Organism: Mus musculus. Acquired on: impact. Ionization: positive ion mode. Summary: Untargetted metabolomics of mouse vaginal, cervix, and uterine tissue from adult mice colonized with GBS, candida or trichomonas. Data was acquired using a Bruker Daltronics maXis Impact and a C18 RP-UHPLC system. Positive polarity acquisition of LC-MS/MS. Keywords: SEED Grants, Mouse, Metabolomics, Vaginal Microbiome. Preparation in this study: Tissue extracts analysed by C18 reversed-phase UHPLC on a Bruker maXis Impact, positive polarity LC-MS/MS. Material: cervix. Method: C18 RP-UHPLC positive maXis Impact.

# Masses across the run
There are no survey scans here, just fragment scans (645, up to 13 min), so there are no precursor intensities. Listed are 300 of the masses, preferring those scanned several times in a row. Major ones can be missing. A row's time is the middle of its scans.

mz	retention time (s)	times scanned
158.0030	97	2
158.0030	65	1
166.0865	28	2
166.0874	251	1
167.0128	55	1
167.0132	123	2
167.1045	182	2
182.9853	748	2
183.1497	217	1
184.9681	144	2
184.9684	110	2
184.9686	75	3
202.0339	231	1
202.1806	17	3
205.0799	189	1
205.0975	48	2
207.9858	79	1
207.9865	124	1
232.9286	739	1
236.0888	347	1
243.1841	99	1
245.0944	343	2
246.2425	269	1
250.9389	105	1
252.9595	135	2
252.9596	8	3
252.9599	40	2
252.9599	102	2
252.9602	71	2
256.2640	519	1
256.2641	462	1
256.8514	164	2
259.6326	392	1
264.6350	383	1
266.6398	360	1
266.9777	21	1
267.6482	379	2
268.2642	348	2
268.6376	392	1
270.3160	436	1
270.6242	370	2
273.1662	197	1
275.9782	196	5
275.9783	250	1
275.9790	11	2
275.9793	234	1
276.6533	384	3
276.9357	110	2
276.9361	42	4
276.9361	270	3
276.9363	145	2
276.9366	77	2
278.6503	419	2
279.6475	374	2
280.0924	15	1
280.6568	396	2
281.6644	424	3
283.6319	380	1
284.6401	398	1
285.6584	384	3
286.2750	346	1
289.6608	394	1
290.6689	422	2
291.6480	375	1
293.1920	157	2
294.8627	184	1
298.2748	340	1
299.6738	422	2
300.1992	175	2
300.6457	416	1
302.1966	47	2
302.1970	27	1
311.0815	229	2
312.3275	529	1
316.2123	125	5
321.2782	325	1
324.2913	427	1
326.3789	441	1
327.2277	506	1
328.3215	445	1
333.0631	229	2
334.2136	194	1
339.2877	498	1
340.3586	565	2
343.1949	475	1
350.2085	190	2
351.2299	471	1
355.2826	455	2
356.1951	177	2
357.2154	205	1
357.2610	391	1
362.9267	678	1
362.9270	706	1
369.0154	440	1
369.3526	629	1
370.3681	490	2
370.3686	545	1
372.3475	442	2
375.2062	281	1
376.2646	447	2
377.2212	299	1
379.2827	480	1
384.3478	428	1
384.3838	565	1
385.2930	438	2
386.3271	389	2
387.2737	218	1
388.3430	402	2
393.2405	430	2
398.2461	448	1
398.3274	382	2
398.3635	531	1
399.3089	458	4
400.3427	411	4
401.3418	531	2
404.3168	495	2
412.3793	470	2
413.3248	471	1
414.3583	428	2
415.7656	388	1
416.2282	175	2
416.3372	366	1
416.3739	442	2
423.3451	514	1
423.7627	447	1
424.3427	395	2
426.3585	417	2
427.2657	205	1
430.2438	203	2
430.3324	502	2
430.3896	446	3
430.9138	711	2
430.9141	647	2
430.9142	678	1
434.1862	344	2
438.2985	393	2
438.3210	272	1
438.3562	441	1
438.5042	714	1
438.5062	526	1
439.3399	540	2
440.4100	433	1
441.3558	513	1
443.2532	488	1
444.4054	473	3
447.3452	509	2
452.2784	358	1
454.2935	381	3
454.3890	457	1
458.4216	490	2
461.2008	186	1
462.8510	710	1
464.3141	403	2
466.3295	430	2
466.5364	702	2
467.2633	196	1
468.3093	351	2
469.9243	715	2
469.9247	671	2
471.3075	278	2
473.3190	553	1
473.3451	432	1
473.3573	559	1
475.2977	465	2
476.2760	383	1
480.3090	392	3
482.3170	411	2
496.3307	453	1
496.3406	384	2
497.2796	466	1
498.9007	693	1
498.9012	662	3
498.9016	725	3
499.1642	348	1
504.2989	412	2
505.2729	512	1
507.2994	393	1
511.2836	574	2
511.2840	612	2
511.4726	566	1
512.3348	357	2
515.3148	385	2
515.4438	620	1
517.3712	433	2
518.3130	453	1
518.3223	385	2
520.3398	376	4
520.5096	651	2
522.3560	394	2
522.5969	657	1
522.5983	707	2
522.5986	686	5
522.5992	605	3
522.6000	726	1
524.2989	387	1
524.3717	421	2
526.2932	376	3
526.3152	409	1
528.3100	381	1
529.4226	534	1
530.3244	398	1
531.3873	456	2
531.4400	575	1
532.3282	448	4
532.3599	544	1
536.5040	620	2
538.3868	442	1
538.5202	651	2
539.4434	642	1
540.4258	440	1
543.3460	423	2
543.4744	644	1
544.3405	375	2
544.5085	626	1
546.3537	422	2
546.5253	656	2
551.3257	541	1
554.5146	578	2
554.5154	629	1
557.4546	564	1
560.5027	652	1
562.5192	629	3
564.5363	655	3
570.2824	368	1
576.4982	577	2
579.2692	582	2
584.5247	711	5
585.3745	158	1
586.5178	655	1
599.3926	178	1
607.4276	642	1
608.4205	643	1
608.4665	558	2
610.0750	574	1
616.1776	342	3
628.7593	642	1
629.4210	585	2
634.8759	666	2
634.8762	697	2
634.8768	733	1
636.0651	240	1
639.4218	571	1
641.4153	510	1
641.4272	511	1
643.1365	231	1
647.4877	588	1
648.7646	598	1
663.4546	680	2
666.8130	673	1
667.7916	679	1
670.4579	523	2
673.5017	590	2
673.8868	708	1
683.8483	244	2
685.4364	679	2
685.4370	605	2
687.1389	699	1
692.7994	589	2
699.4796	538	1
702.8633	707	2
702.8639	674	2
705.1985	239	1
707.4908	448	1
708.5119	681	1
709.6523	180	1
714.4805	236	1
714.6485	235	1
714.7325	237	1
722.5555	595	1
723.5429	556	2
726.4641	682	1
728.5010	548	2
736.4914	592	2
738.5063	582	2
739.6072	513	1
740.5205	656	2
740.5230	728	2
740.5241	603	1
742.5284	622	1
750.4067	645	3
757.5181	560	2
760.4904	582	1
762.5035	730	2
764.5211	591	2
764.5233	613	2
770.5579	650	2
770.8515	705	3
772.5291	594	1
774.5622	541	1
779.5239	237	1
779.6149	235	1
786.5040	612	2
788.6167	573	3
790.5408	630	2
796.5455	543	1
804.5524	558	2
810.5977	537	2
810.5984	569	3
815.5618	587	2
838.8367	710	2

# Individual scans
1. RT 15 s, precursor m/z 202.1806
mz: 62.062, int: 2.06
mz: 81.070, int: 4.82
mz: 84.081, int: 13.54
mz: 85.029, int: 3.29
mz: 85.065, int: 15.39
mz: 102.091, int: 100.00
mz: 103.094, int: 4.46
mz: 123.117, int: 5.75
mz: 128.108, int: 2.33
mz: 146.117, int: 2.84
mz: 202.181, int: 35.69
4-Hydroxy-1-(2-hydroxyethyl)-2,2,6,6-tetramethylpiperidine, C11H23NO2, [M+H]+, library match (level 2). SMILES CC1(C)CC(O)CC(C)(C)N1CCO.
Peaks:
  m/z 81.070 C6H9+
  m/z 84.081 C5H10N+ tetrahydropyridinium (piperidine type)
  m/z 85.065 C5H9O+
  m/z 102.091 C5H12NO+
  m/z 123.117 C9H15+
  m/z 146.117 C7H16NO2+ loss of C4H8
  m/z 202.181 C11H24NO2+ (precursor)

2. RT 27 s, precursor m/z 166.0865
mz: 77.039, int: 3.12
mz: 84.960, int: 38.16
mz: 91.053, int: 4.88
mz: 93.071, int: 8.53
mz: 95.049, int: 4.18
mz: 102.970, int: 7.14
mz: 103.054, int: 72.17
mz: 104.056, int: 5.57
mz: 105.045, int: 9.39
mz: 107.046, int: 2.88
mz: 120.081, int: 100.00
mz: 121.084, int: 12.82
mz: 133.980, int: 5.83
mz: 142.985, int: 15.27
[M+H]+ of C9H11NO2: Phenylalanine, NC(Cc1ccccc1)C(=O)O. Likely class: Carboxylic acids and derivatives.
Peaks:
  m/z 95.049 C6H7O+ loss of C3H5NO
  m/z 103.054 C8H7+ loss of CH5NO2
  m/z 120.081 C8H10N+ phenylalanine immonium
Structure candidates for C9H11NO2 [M+H]+, most likely first:
  Phenylalanine, NC(Cc1ccccc1)C(=O)O, p=0.91
  none of these, p=0.09

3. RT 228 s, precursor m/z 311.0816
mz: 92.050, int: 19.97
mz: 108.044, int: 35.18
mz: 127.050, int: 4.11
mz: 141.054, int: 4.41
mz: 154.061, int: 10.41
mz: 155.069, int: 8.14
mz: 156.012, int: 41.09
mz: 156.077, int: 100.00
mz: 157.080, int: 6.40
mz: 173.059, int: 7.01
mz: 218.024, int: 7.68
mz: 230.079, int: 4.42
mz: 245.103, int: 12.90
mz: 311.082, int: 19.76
[M+H]+ of C12H14N4O4S, probably Sulfadimethoxine, COc1cc(NS(=O)(=O)c2ccc(N)cc2)nc(OC)n1. Likely class: Benzene and substituted derivatives.
Peaks:
  m/z 92.050 C6H6N+ (piece *c1ccc(N)cc1)
  m/z 108.044 C6H6NO+
  m/z 127.050 C5H7N2O2+
  m/z 154.061 C6H8N3O2+ (piece *Nc1cc(OC)nc(OC)n1)
  m/z 156.012 C6H6NO2S+ (piece *S(=O)(=O)c1ccc(N)cc1)
  m/z 156.077 C6H10N3O2+ (piece *Nc1cc(OC)nc(OC)n1)
  m/z 218.024 C6H8N3O4S+ (piece *S(=O)(=O)Nc1cc(OC)nc(OC)n1)
  m/z 245.103 C12H13N4O2+ loss of H2O2S
  m/z 311.082 C12H15N4O4S+ (precursor)
Structure candidates for C12H14N4O4S [M+H]+, most likely first:
  Sulfadimethoxine, COc1cc(NS(=O)(=O)c2ccc(N)cc2)nc(OC)n1, p=0.79
  sulphamoprine, COc1cc(OC)nc(NS(=O)(=O)c2ccc(N)cc2)n1, p=0.09
  Sulfadoxine, COc1ncnc(NS(=O)(=O)c2ccc(N)cc2)c1OC, p=0.05
  none of these, p=0.07

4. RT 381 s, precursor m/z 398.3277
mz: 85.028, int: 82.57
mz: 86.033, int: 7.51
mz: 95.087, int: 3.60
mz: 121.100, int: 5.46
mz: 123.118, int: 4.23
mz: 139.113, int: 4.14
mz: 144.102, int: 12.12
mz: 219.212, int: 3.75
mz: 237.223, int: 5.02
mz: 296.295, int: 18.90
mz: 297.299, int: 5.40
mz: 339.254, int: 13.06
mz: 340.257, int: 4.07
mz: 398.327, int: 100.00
Lipid: CAR 16:1 (C23H43NO4, [M+H]+).
Peaks:
  m/z 85.028 C4H5O2+
  m/z 123.118 C9H15+
  m/z 139.113 C9H15O+
  m/z 144.102 C7H14NO2+
  m/z 219.212 C16H27+
  m/z 296.295 C19H38NO+
  m/z 339.254 C20H35O4+ loss of C3H9N
  m/z 398.327 C23H44NO4+ (precursor)

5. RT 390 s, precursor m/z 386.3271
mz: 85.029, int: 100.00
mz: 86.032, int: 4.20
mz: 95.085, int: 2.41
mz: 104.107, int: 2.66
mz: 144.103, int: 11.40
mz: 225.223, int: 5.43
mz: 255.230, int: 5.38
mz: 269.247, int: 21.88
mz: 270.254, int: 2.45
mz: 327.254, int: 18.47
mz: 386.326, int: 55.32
acylcarnitine; CAR 15:0; C22H43NO4; [M+H]+. The spectrum gives chain length, not branching or attachment site.
Peaks:
  m/z 85.029 C4H5O2+
  m/z 144.103 C7H14NO2+
  m/z 269.247 C17H33O2+
  m/z 327.254 C19H35O4+ loss of C3H9N
  m/z 386.326 C22H44NO4+ (precursor)

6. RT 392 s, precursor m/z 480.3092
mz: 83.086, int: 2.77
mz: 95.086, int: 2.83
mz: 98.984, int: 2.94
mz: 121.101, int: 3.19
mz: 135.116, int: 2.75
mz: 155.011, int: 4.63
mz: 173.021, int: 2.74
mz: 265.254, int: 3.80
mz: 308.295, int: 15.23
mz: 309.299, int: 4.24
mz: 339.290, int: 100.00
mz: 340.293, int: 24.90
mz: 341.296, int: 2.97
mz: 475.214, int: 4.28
[M+H]+ of LPE 18:1, C23H46NO7P (rule-based lipid annotation). Double-bond position and branching are not determined.
Peaks:
  m/z 155.011 C3H8O5P+
  m/z 308.295 C20H38NO+
  m/z 339.290 C21H39O3+

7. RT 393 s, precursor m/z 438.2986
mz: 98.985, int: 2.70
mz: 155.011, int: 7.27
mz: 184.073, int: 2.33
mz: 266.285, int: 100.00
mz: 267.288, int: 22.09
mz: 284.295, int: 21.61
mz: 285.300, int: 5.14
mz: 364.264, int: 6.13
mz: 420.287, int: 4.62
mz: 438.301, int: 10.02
Lipid LPE O-16:1 (C21H44NO6P, [M+H]+), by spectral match. Belongs to ether lysophosphatidylethanolamine.
Peaks:
  m/z 98.985 H4O4P+
  m/z 155.011 C3H8O5P+
  m/z 266.285 C18H36N+
  m/z 284.295 C18H38NO+
  m/z 420.287 C21H43NO5P+ loss of H2O
  m/z 438.301 C21H45NO6P+ (precursor)

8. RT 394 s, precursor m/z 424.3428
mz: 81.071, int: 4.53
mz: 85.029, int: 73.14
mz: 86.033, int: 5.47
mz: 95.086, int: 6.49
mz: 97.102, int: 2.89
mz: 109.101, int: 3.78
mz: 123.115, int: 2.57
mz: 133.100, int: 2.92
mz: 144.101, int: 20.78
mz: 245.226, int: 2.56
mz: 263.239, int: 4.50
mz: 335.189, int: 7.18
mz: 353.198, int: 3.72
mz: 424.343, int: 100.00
CAR 18:2, C25H45NO4, [M+H]+; acylcarnitine by its class-specific fragments. Double-bond position and branching are not determined.
Peaks:
  m/z 85.029 C4H5O2+
  m/z 95.086 C7H11+
  m/z 109.101 C8H13+
  m/z 144.101 C7H14NO2+
  m/z 424.343 C25H46NO4+ (precursor)

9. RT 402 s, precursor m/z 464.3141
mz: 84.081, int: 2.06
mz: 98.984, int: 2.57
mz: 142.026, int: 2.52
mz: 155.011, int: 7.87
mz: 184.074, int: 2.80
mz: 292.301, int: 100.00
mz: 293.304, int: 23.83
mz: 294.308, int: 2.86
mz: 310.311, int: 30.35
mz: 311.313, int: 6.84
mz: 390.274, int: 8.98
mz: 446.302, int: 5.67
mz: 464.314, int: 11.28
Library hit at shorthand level: LPE O-18:2 | C23H46NO6P | [M+H]+. Double-bond position and branching are not determined. Compound class: ether lysophosphatidylethanolamine.
Peaks:
  m/z 155.011 C3H8O5P+
  m/z 292.301 C20H38N+
  m/z 310.311 C20H40NO+
  m/z 446.302 C23H45NO5P+ loss of H2O
  m/z 464.314 C23H47NO6P+ (precursor)

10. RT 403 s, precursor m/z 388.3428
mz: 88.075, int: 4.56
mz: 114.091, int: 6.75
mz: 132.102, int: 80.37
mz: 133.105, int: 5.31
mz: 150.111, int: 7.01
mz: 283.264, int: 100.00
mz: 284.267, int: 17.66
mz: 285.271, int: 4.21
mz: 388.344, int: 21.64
Likely 2-[bis(2-hydroxyethyl)amino]ethyl hexadecanoate, CCCCCCCCCCCCCCCC(=O)OCCN(CCO)CCO or a close isomer (C22H45NO4, [M+H]+). Likely class: Fatty Acyls.
Peaks:
  m/z 88.075 C4H10NO+
  m/z 114.091 C6H12NO+
  m/z 132.102 C6H14NO2+
  m/z 283.264 C18H35O2+
  m/z 388.344 C22H46NO4+ (precursor)

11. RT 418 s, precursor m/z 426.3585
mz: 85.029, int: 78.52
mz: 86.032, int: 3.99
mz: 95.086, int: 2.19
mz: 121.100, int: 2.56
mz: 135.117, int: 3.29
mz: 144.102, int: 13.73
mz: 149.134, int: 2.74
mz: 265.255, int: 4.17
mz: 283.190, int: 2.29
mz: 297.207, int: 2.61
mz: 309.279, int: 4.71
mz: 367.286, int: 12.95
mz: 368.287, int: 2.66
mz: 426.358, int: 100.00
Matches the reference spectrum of CAR 18:1: C25H47NO4, ion [M+H]+. Class: acylcarnitine.
Peaks:
  m/z 85.029 C4H5O2+
  m/z 95.086 C7H11+
  m/z 135.117 C10H15+
  m/z 144.102 C7H14NO2+
  m/z 283.190 C16H27O4+
  m/z 367.286 C22H39O4+ loss of C3H9N
  m/z 426.358 C25H48NO4+ (precursor)

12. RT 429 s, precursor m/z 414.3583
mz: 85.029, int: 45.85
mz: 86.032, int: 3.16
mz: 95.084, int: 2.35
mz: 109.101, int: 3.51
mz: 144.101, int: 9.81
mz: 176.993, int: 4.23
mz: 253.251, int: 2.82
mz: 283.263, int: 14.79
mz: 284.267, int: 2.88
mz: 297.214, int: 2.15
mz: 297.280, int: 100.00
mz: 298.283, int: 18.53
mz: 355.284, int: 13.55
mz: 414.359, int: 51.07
CAR 17:0, C24H47NO4, [M+H]+; acylcarnitine by its class-specific fragments. The spectrum gives chain length, not branching or attachment site.
Peaks:
  m/z 85.029 C4H5O2+
  m/z 144.101 C7H14NO2+
  m/z 283.263 C18H35O2+
  m/z 297.280 C19H37O2+
  m/z 355.284 C21H39O4+ loss of C3H9N
  m/z 414.359 C24H48NO4+ (precursor)

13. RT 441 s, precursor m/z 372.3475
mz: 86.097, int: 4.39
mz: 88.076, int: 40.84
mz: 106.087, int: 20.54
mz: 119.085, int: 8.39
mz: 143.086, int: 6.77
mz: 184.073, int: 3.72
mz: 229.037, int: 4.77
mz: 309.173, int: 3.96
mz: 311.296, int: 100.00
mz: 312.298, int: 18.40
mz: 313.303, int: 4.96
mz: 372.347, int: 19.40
Tentatively N,N-bis(2-hydroxyethyl)octadecanamide, CCCCCCCCCCCCCCCCCC(=O)N(CCO)CCO or a related isomer (C22H45NO3, [M+H]+). Likely class: Fatty Acyls.
Peaks:
  m/z 86.097 C5H12N+
  m/z 88.076 C4H10NO+
  m/z 106.087 C4H12NO2+
  m/z 119.085 C9H11+
  m/z 311.296 C20H39O2+ loss of C2H7NO
  m/z 372.347 C22H46NO3+ (precursor)
Structure candidates for C22H45NO3 [M+H]+, most likely first:
  N,N-bis(2-hydroxyethyl)octadecanamide, CCCCCCCCCCCCCCCCCC(=O)N(CCO)CCO, p=0.35
  2-(2-hydroxyethylamino)ethyl octadecanoate, CCCCCCCCCCCCCCCCCC(=O)OCCNCCO, p=0.04
  none of these, p=0.61

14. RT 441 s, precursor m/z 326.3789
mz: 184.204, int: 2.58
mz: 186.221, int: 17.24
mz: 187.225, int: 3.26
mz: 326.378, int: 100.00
[M]+ of C22H48N: Didecyl-dimethylammonium, CCCCCCCCCC[N+](C)(C)CCCCCCCCCC, or an isomer much like it. Likely class: Organonitrogen compounds.
Peaks:
  m/z 186.221 C12H28N+
  m/z 326.378 C22H48N+ (precursor)

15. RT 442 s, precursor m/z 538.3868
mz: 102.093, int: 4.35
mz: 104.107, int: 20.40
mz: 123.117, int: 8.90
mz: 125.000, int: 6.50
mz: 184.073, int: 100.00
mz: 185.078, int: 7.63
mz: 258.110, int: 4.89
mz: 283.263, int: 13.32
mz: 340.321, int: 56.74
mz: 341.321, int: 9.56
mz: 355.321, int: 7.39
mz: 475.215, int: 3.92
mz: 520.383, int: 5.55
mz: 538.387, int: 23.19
lysophosphatidylcholine; LPC 19:0; C27H56NO7P; [M+H]+. The spectrum gives chain length, not branching or attachment site.
Peaks:
  m/z 104.107 C5H14NO+
  m/z 123.117 C9H15+
  m/z 125.000 C2H6O4P+
  m/z 184.073 C5H15NO4P+
  m/z 258.110 C8H21NO6P+
  m/z 283.263 C18H35O2+
  m/z 340.321 C21H42NO2+
  m/z 341.321 C25H41+
  m/z 355.321 C22H43O3+
  m/z 538.387 C27H57NO7P+ (precursor)

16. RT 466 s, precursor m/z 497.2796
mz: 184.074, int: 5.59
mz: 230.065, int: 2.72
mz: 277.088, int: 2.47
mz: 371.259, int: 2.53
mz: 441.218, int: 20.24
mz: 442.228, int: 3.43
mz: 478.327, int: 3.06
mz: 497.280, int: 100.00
Tentatively Cc1c(C)c(S(=O)(=O)NC(N)=NCCCC(N)C(=O)OC(C)(C)C)c(C)c2c1OC(C)(C)CC2 (C24H40N4O5S, [M+H]+). A better scan would help confirm this.
Peaks:
  m/z 230.065 C7H10N4O5+•
  m/z 277.088 C13H15N3O2S+•
  m/z 441.218 C20H33N4O5S+ loss of C4H8
  m/z 497.280 C24H41N4O5S+ (precursor)
Structure candidates for C24H40N4O5S [M+H]+, most likely first:
  Cc1c(C)c(S(=O)(=O)NC(N)=NCCCC(N)C(=O)OC(C)(C)C)c(C)c2c1OC(C)(C)CC2, p=0.53
  none of these, p=0.47

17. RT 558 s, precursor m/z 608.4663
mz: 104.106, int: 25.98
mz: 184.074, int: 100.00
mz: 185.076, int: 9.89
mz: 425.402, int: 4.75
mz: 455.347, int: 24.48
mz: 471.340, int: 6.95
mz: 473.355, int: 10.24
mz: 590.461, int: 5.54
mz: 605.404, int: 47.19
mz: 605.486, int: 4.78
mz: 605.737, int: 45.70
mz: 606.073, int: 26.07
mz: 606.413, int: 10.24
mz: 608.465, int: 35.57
LPC 24:0, C32H66NO7P, [M+H]+; lysophosphatidylcholine by its class-specific fragments. Branching and the place of the chain on the backbone are not determined.
Peaks:
  m/z 104.106 C5H14NO+
  m/z 184.074 C5H15NO4P+
  m/z 608.465 C32H67NO7P+ (precursor)

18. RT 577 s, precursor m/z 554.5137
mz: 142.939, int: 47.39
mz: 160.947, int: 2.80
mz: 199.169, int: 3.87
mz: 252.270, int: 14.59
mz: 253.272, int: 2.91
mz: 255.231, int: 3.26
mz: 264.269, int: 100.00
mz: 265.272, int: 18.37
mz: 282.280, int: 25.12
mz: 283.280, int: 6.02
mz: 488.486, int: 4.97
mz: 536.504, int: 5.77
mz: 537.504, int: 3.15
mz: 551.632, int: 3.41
A weak lead: Cer 34:1;O3, C34H67NO4, [M+H]+.
Peaks:
  m/z 264.269 C18H34N+
  m/z 282.280 C18H36NO+
  m/z 536.504 C34H66NO3+ loss of H2O

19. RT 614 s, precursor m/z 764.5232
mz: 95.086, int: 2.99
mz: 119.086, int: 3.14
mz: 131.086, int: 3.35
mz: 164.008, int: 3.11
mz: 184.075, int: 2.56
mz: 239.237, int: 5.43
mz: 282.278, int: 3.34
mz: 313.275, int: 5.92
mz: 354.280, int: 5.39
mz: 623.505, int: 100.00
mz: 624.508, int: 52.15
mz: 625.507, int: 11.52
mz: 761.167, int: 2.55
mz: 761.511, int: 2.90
[M+H]+ of PE 38:6, C43H74NO8P (rule-based lipid annotation).
Peaks:
  m/z 239.237 C16H31O+
  m/z 313.275 C19H37O3+
  m/z 354.280 C24H36NO+
  m/z 623.505 C41H67O4+

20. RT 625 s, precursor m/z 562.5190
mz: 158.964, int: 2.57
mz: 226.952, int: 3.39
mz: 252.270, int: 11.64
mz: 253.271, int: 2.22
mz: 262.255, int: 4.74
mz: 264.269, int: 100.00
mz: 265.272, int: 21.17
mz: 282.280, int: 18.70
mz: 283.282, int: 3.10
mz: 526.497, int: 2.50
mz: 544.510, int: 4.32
Level 3: Cer 18:1;O2/18:2 | C36H67NO3 | [M+H]+.
Peaks:
  m/z 252.270 C17H34N+
  m/z 264.269 C18H34N+
  m/z 282.280 C18H36NO+
  m/z 544.510 C36H66NO2+ loss of H2O

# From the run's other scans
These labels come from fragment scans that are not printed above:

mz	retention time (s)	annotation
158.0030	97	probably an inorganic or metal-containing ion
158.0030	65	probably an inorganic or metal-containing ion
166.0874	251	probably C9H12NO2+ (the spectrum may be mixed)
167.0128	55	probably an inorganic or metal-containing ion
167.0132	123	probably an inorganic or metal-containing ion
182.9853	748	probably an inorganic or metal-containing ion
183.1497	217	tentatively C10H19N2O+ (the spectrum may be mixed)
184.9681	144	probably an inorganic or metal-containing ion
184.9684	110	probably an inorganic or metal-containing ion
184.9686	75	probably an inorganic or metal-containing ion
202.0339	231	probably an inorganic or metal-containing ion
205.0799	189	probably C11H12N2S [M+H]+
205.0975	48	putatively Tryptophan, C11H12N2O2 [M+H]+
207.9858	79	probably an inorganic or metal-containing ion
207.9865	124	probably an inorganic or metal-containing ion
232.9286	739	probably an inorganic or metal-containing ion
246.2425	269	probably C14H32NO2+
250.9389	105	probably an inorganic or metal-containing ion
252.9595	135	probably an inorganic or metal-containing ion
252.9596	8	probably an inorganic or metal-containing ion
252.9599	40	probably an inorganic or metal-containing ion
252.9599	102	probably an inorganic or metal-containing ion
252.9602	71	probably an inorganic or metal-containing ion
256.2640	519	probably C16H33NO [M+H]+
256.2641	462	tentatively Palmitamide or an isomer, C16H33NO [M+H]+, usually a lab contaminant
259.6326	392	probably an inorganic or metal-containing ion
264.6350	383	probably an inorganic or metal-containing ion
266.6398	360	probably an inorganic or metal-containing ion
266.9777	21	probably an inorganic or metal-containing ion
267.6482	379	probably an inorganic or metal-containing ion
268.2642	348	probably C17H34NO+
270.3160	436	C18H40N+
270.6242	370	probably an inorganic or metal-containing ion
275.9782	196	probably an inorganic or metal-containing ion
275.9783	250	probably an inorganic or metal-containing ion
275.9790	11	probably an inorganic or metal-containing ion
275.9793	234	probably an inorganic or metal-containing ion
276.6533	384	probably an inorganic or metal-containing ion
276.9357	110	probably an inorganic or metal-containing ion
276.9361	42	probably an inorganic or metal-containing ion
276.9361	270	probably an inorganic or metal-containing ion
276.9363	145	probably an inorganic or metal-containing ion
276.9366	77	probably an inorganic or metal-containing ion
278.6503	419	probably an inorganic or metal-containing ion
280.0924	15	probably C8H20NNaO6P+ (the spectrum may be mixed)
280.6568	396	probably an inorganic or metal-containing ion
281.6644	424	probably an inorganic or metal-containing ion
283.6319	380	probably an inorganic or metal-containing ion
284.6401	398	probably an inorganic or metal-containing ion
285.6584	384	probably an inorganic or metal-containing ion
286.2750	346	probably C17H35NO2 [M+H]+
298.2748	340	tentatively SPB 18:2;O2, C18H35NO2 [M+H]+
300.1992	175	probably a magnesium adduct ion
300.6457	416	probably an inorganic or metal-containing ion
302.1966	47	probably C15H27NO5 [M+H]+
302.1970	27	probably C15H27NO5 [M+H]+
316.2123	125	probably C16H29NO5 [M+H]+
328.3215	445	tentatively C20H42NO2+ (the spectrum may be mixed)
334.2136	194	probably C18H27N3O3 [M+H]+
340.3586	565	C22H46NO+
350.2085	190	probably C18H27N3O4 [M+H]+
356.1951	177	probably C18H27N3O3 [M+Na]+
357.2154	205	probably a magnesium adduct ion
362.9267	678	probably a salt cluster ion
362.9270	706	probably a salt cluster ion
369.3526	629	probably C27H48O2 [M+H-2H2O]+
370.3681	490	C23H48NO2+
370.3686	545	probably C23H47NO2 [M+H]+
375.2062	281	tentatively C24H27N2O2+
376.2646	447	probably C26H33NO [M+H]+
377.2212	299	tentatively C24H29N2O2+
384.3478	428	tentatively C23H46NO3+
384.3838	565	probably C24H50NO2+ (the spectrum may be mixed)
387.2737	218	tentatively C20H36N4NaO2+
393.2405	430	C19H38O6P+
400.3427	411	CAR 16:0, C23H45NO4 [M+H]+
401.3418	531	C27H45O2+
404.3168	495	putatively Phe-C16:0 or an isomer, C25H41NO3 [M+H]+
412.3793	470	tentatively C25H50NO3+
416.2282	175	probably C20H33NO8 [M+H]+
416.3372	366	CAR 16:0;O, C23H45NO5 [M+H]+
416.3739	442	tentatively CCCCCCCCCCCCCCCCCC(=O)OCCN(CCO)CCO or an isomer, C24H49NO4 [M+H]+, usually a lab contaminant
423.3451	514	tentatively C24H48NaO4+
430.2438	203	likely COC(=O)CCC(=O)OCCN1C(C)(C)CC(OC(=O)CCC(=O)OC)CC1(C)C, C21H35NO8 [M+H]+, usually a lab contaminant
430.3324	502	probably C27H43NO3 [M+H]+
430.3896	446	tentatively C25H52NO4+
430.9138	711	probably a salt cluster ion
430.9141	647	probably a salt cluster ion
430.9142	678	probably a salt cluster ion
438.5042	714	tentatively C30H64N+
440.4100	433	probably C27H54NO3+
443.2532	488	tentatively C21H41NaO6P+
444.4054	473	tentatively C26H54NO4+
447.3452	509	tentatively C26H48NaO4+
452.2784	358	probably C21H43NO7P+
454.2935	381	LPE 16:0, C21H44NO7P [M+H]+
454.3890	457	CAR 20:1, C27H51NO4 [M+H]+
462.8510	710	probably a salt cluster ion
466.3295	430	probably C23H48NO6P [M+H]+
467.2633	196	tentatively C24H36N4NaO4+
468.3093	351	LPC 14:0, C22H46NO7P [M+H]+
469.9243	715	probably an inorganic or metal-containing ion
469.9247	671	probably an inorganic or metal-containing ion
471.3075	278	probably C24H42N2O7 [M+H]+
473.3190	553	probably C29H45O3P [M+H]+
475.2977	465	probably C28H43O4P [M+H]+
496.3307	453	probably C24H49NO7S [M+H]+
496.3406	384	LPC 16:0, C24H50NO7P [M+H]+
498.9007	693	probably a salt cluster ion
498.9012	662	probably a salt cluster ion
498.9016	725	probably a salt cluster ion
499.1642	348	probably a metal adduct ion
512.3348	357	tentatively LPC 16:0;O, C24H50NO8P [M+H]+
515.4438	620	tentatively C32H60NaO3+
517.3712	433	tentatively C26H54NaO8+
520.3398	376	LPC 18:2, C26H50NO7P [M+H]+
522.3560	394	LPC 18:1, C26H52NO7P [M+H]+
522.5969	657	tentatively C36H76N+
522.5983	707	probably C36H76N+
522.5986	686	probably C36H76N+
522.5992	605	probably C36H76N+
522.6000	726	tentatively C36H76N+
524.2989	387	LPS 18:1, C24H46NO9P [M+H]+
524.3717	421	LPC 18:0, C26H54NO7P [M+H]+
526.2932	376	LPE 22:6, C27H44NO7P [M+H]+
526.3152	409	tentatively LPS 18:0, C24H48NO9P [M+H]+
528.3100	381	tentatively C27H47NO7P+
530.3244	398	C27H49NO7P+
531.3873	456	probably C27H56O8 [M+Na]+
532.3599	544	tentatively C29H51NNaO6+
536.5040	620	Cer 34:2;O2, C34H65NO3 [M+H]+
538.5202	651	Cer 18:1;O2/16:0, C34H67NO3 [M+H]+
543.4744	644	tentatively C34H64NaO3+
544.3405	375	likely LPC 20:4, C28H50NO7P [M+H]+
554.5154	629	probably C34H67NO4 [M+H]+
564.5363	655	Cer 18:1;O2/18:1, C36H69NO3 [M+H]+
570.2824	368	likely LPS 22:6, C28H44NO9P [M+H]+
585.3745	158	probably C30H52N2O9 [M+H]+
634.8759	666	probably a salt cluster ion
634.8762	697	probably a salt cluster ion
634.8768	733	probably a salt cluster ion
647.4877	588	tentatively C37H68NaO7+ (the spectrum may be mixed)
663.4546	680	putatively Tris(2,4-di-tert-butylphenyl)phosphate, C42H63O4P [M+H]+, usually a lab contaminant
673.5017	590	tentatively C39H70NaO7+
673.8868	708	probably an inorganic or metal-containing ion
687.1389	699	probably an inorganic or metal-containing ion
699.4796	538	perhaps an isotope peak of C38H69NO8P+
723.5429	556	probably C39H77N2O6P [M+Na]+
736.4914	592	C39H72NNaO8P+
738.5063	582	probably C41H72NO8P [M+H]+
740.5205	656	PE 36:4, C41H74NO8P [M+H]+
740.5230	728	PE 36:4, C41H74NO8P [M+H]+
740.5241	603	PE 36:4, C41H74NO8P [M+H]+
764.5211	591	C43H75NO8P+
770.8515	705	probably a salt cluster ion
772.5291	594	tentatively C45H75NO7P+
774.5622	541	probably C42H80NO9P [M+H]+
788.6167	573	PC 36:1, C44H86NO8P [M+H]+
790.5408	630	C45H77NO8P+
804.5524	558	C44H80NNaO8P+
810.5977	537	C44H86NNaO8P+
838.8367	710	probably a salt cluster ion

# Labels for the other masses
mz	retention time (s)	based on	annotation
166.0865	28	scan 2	Phenylalanine, C9H11NO2 [M+H]+
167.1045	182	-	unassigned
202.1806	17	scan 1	putatively 4-Hydroxy-1-(2-hydroxyethyl)-2,2,6,6-tetramethylpiperidine, C11H23NO2 [M+H]+, usually a lab contaminant
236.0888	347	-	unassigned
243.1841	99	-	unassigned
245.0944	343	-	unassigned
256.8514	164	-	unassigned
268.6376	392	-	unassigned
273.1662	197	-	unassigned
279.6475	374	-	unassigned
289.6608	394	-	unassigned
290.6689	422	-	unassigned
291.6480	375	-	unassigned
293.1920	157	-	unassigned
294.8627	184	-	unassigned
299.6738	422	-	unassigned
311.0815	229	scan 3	likely Sulfadimethoxine, C12H14N4O4S [M+H]+, often an added standard
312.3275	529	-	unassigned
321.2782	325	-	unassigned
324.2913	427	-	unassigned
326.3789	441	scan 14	Didecyl-dimethylammonium or an isomer, C22H48N [M]+, usually a lab contaminant
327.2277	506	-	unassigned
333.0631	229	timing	probably [M+Na]+ of the molecule that gives 311.0815 (likely Sulfadimethoxine), often an added standard
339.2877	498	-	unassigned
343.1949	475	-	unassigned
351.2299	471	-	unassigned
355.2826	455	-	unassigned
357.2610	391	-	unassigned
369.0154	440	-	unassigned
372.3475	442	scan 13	tentatively N,N-bis(2-hydroxyethyl)octadecanamide or an isomer, C22H45NO3 [M+H]+, usually a lab contaminant
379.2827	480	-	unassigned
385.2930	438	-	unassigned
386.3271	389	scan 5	CAR 15:0, C22H43NO4 [M+H]+
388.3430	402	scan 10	likely 2-[bis(2-hydroxyethyl)amino]ethyl hexadecanoate or an isomer, C22H45NO4 [M+H]+, usually a lab contaminant
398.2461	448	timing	probably [M+Na]+ of the molecule that gives 376.2646 (C26H33NO)
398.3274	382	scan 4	CAR 16:1, C23H43NO4 [M+H]+
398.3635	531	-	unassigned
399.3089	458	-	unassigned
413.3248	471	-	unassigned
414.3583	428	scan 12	CAR 17:0, C24H47NO4 [M+H]+
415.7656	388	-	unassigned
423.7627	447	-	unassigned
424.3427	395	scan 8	CAR 18:2, C25H45NO4 [M+H]+
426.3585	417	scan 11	putatively CAR 18:1, C25H47NO4 [M+H]+
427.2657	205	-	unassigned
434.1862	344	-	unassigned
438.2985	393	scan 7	putatively LPE O-16:1, C21H44NO6P [M+H]+
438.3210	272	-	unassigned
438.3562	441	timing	probably [M+Na]+ of the molecule that gives 416.3739 (tentatively CCCCCCCCCCCCCCCCCC(=O)OCCN(CCO)CCO or an isomer), usually a lab contaminant
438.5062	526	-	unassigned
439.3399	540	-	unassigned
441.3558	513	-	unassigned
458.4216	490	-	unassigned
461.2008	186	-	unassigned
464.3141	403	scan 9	putatively LPE O-18:2, C23H46NO6P [M+H]+
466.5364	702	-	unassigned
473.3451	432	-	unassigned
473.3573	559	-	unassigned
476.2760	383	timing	probably [M+Na]+ of the molecule that gives 454.2935 (LPE 16:0)
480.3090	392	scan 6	LPE 18:1, C23H46NO7P [M+H]+
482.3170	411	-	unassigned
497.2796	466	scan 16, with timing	tentatively Cc1c(C)c(S(=O)(=O)NC(N)=NCCCC(N)C(=O)OC(C)(C)C)c(C)c2c1OC(C)(C)CC2, C24H40N4O5S [M+H]+, though it may just be [M+Na]+ of the molecule that gives 475.2977 (C28H43O4P)
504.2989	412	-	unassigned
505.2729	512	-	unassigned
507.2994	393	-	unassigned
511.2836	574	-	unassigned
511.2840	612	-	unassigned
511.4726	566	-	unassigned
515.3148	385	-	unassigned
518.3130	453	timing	probably [M+Na]+ of the molecule that gives 496.3307 (C24H49NO7S)
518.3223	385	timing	probably [M+Na]+ of the molecule that gives 496.3406 (LPC 16:0)
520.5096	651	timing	probably [M+H-H2O]+ of the molecule that gives 538.5202 (Cer 18:1;O2/16:0)
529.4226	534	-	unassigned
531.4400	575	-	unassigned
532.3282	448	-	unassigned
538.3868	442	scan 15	LPC 19:0, C27H56NO7P [M+H]+
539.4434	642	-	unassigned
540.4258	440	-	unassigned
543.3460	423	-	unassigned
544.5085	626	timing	probably [M+H-H2O]+ of the molecule that gives 562.5192 (Cer 18:1;O2/18:2)
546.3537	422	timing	probably [M+Na]+ of the molecule that gives 524.3717 (LPC 18:0)
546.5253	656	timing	probably [M+H-H2O]+ of the molecule that gives 564.5363 (Cer 18:1;O2/18:1)
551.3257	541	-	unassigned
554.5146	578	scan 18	tentatively Cer 34:1;O3, C34H67NO4 [M+H]+
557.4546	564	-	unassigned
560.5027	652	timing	probably [M+Na]+ of the molecule that gives 538.5202 (Cer 18:1;O2/16:0)
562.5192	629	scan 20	Cer 18:1;O2/18:2, C36H67NO3 [M+H]+
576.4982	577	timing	probably [M+Na]+ of the molecule that gives 554.5146 (tentatively Cer 34:1;O3)
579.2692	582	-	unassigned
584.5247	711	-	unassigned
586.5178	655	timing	probably [M+Na]+ of the molecule that gives 564.5363 (Cer 18:1;O2/18:1)
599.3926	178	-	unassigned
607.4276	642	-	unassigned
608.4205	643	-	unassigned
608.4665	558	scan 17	LPC 24:0, C32H66NO7P [M+H]+
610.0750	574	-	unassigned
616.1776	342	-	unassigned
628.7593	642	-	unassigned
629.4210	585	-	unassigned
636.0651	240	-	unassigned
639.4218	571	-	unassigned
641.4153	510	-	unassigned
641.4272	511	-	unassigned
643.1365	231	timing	probably [2M+Na]+ of the molecule that gives 311.0815 (likely Sulfadimethoxine), often an added standard
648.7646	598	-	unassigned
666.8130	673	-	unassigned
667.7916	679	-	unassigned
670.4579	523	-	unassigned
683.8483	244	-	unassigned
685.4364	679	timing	probably [M+Na]+ of the molecule that gives 663.4546 (putatively Tris(2,4-di-tert-butylphenyl)phosphate), usually a lab contaminant
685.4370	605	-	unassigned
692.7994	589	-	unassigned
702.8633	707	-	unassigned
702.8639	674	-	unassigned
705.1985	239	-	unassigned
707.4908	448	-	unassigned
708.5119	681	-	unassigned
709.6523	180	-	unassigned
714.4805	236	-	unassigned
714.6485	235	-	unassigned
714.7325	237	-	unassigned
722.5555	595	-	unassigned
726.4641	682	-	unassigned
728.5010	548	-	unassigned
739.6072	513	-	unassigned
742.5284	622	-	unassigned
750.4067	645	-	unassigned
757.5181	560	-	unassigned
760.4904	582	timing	probably [M+Na]+ of the molecule that gives 738.5063 (C41H72NO8P)
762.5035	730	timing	probably [M+Na]+ of the molecule that gives 740.5230 (PE 36:4)
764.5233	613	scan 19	PE 38:6, C43H74NO8P [M+H]+
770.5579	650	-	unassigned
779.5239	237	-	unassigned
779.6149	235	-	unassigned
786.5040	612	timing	probably [M+Na]+ of the molecule that gives 764.5233 (PE 38:6)
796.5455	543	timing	probably [M+Na]+ of the molecule that gives 774.5622 (C42H80NO9P)
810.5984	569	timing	probably [M+Na]+ of the molecule that gives 788.6167 (PC 36:1)
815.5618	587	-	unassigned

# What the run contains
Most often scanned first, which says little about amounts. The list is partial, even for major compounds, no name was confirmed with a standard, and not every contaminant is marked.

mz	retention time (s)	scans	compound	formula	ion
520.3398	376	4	LPC 18:2	C26H50NO7P	[M+H]+
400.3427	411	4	CAR 16:0	C23H45NO4	[M+H]+
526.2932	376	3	LPE 22:6	C27H44NO7P	[M+H]+
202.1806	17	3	putatively 4-Hydroxy-1-(2-hydroxyethyl)-2,2,6,6-tetramethylpiperidine, usually a lab contaminant	C11H23NO2	[M+H]+
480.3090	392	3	LPE 18:1	C23H46NO7P	[M+H]+
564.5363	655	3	Cer 18:1;O2/18:1	C36H69NO3	[M+H]+
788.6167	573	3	PC 36:1	C44H86NO8P	[M+H]+
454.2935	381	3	LPE 16:0	C21H44NO7P	[M+H]+
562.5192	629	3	Cer 18:1;O2/18:2	C36H67NO3	[M+H]+
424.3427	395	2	CAR 18:2	C25H45NO4	[M+H]+
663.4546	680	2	putatively Tris(2,4-di-tert-butylphenyl)phosphate, usually a lab contaminant	C42H63O4P	[M+H]+
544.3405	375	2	likely LPC 20:4	C28H50NO7P	[M+H]+
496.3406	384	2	LPC 16:0	C24H50NO7P	[M+H]+
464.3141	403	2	putatively LPE O-18:2	C23H46NO6P	[M+H]+
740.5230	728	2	PE 36:4	C41H74NO8P	[M+H]+
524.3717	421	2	LPC 18:0	C26H54NO7P	[M+H]+
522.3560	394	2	LPC 18:1	C26H52NO7P	[M+H]+
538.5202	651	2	Cer 18:1;O2/16:0	C34H67NO3	[M+H]+
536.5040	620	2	Cer 34:2;O2	C34H65NO3	[M+H]+
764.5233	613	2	PE 38:6	C43H74NO8P	[M+H]+
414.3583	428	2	CAR 17:0	C24H47NO4	[M+H]+
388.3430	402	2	likely 2-[bis(2-hydroxyethyl)amino]ethyl hexadecanoate or an isomer, usually a lab contaminant	C22H45NO4	[M+H]+
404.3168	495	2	putatively Phe-C16:0 or an isomer	C25H41NO3	[M+H]+
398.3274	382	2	CAR 16:1	C23H43NO4	[M+H]+
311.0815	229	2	likely Sulfadimethoxine, often an added standard	C12H14N4O4S	[M+H]+
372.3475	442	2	tentatively N,N-bis(2-hydroxyethyl)octadecanamide or an isomer, usually a lab contaminant	C22H45NO3	[M+H]+
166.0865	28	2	Phenylalanine	C9H11NO2	[M+H]+
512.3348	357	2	tentatively LPC 16:0;O	C24H50NO8P	[M+H]+
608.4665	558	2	LPC 24:0	C32H66NO7P	[M+H]+
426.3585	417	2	putatively CAR 18:1	C25H47NO4	[M+H]+
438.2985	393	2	putatively LPE O-16:1	C21H44NO6P	[M+H]+
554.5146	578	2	tentatively Cer 34:1;O3	C34H67NO4	[M+H]+
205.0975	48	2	putatively Tryptophan	C11H12N2O2	[M+H]+
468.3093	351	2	LPC 14:0	C22H46NO7P	[M+H]+
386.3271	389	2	CAR 15:0	C22H43NO4	[M+H]+
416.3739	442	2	tentatively CCCCCCCCCCCCCCCCCC(=O)OCCN(CCO)CCO or an isomer, usually a lab contaminant	C24H49NO4	[M+H]+
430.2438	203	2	likely COC(=O)CCC(=O)OCCN1C(C)(C)CC(OC(=O)CCC(=O)OC)CC1(C)C, usually a lab contaminant	C21H35NO8	[M+H]+
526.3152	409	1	tentatively LPS 18:0	C24H48NO9P	[M+H]+
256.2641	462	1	tentatively Palmitamide or an isomer, usually a lab contaminant	C16H33NO	[M+H]+
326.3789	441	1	Didecyl-dimethylammonium or an isomer, usually a lab contaminant	C22H48N	[M]+
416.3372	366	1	CAR 16:0;O	C23H45NO5	[M+H]+
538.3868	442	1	LPC 19:0	C27H56NO7P	[M+H]+
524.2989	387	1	LPS 18:1	C24H46NO9P	[M+H]+
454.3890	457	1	CAR 20:1	C27H51NO4	[M+H]+
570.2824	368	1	likely LPS 22:6	C28H44NO9P	[M+H]+
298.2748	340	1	tentatively SPB 18:2;O2	C18H35NO2	[M+H]+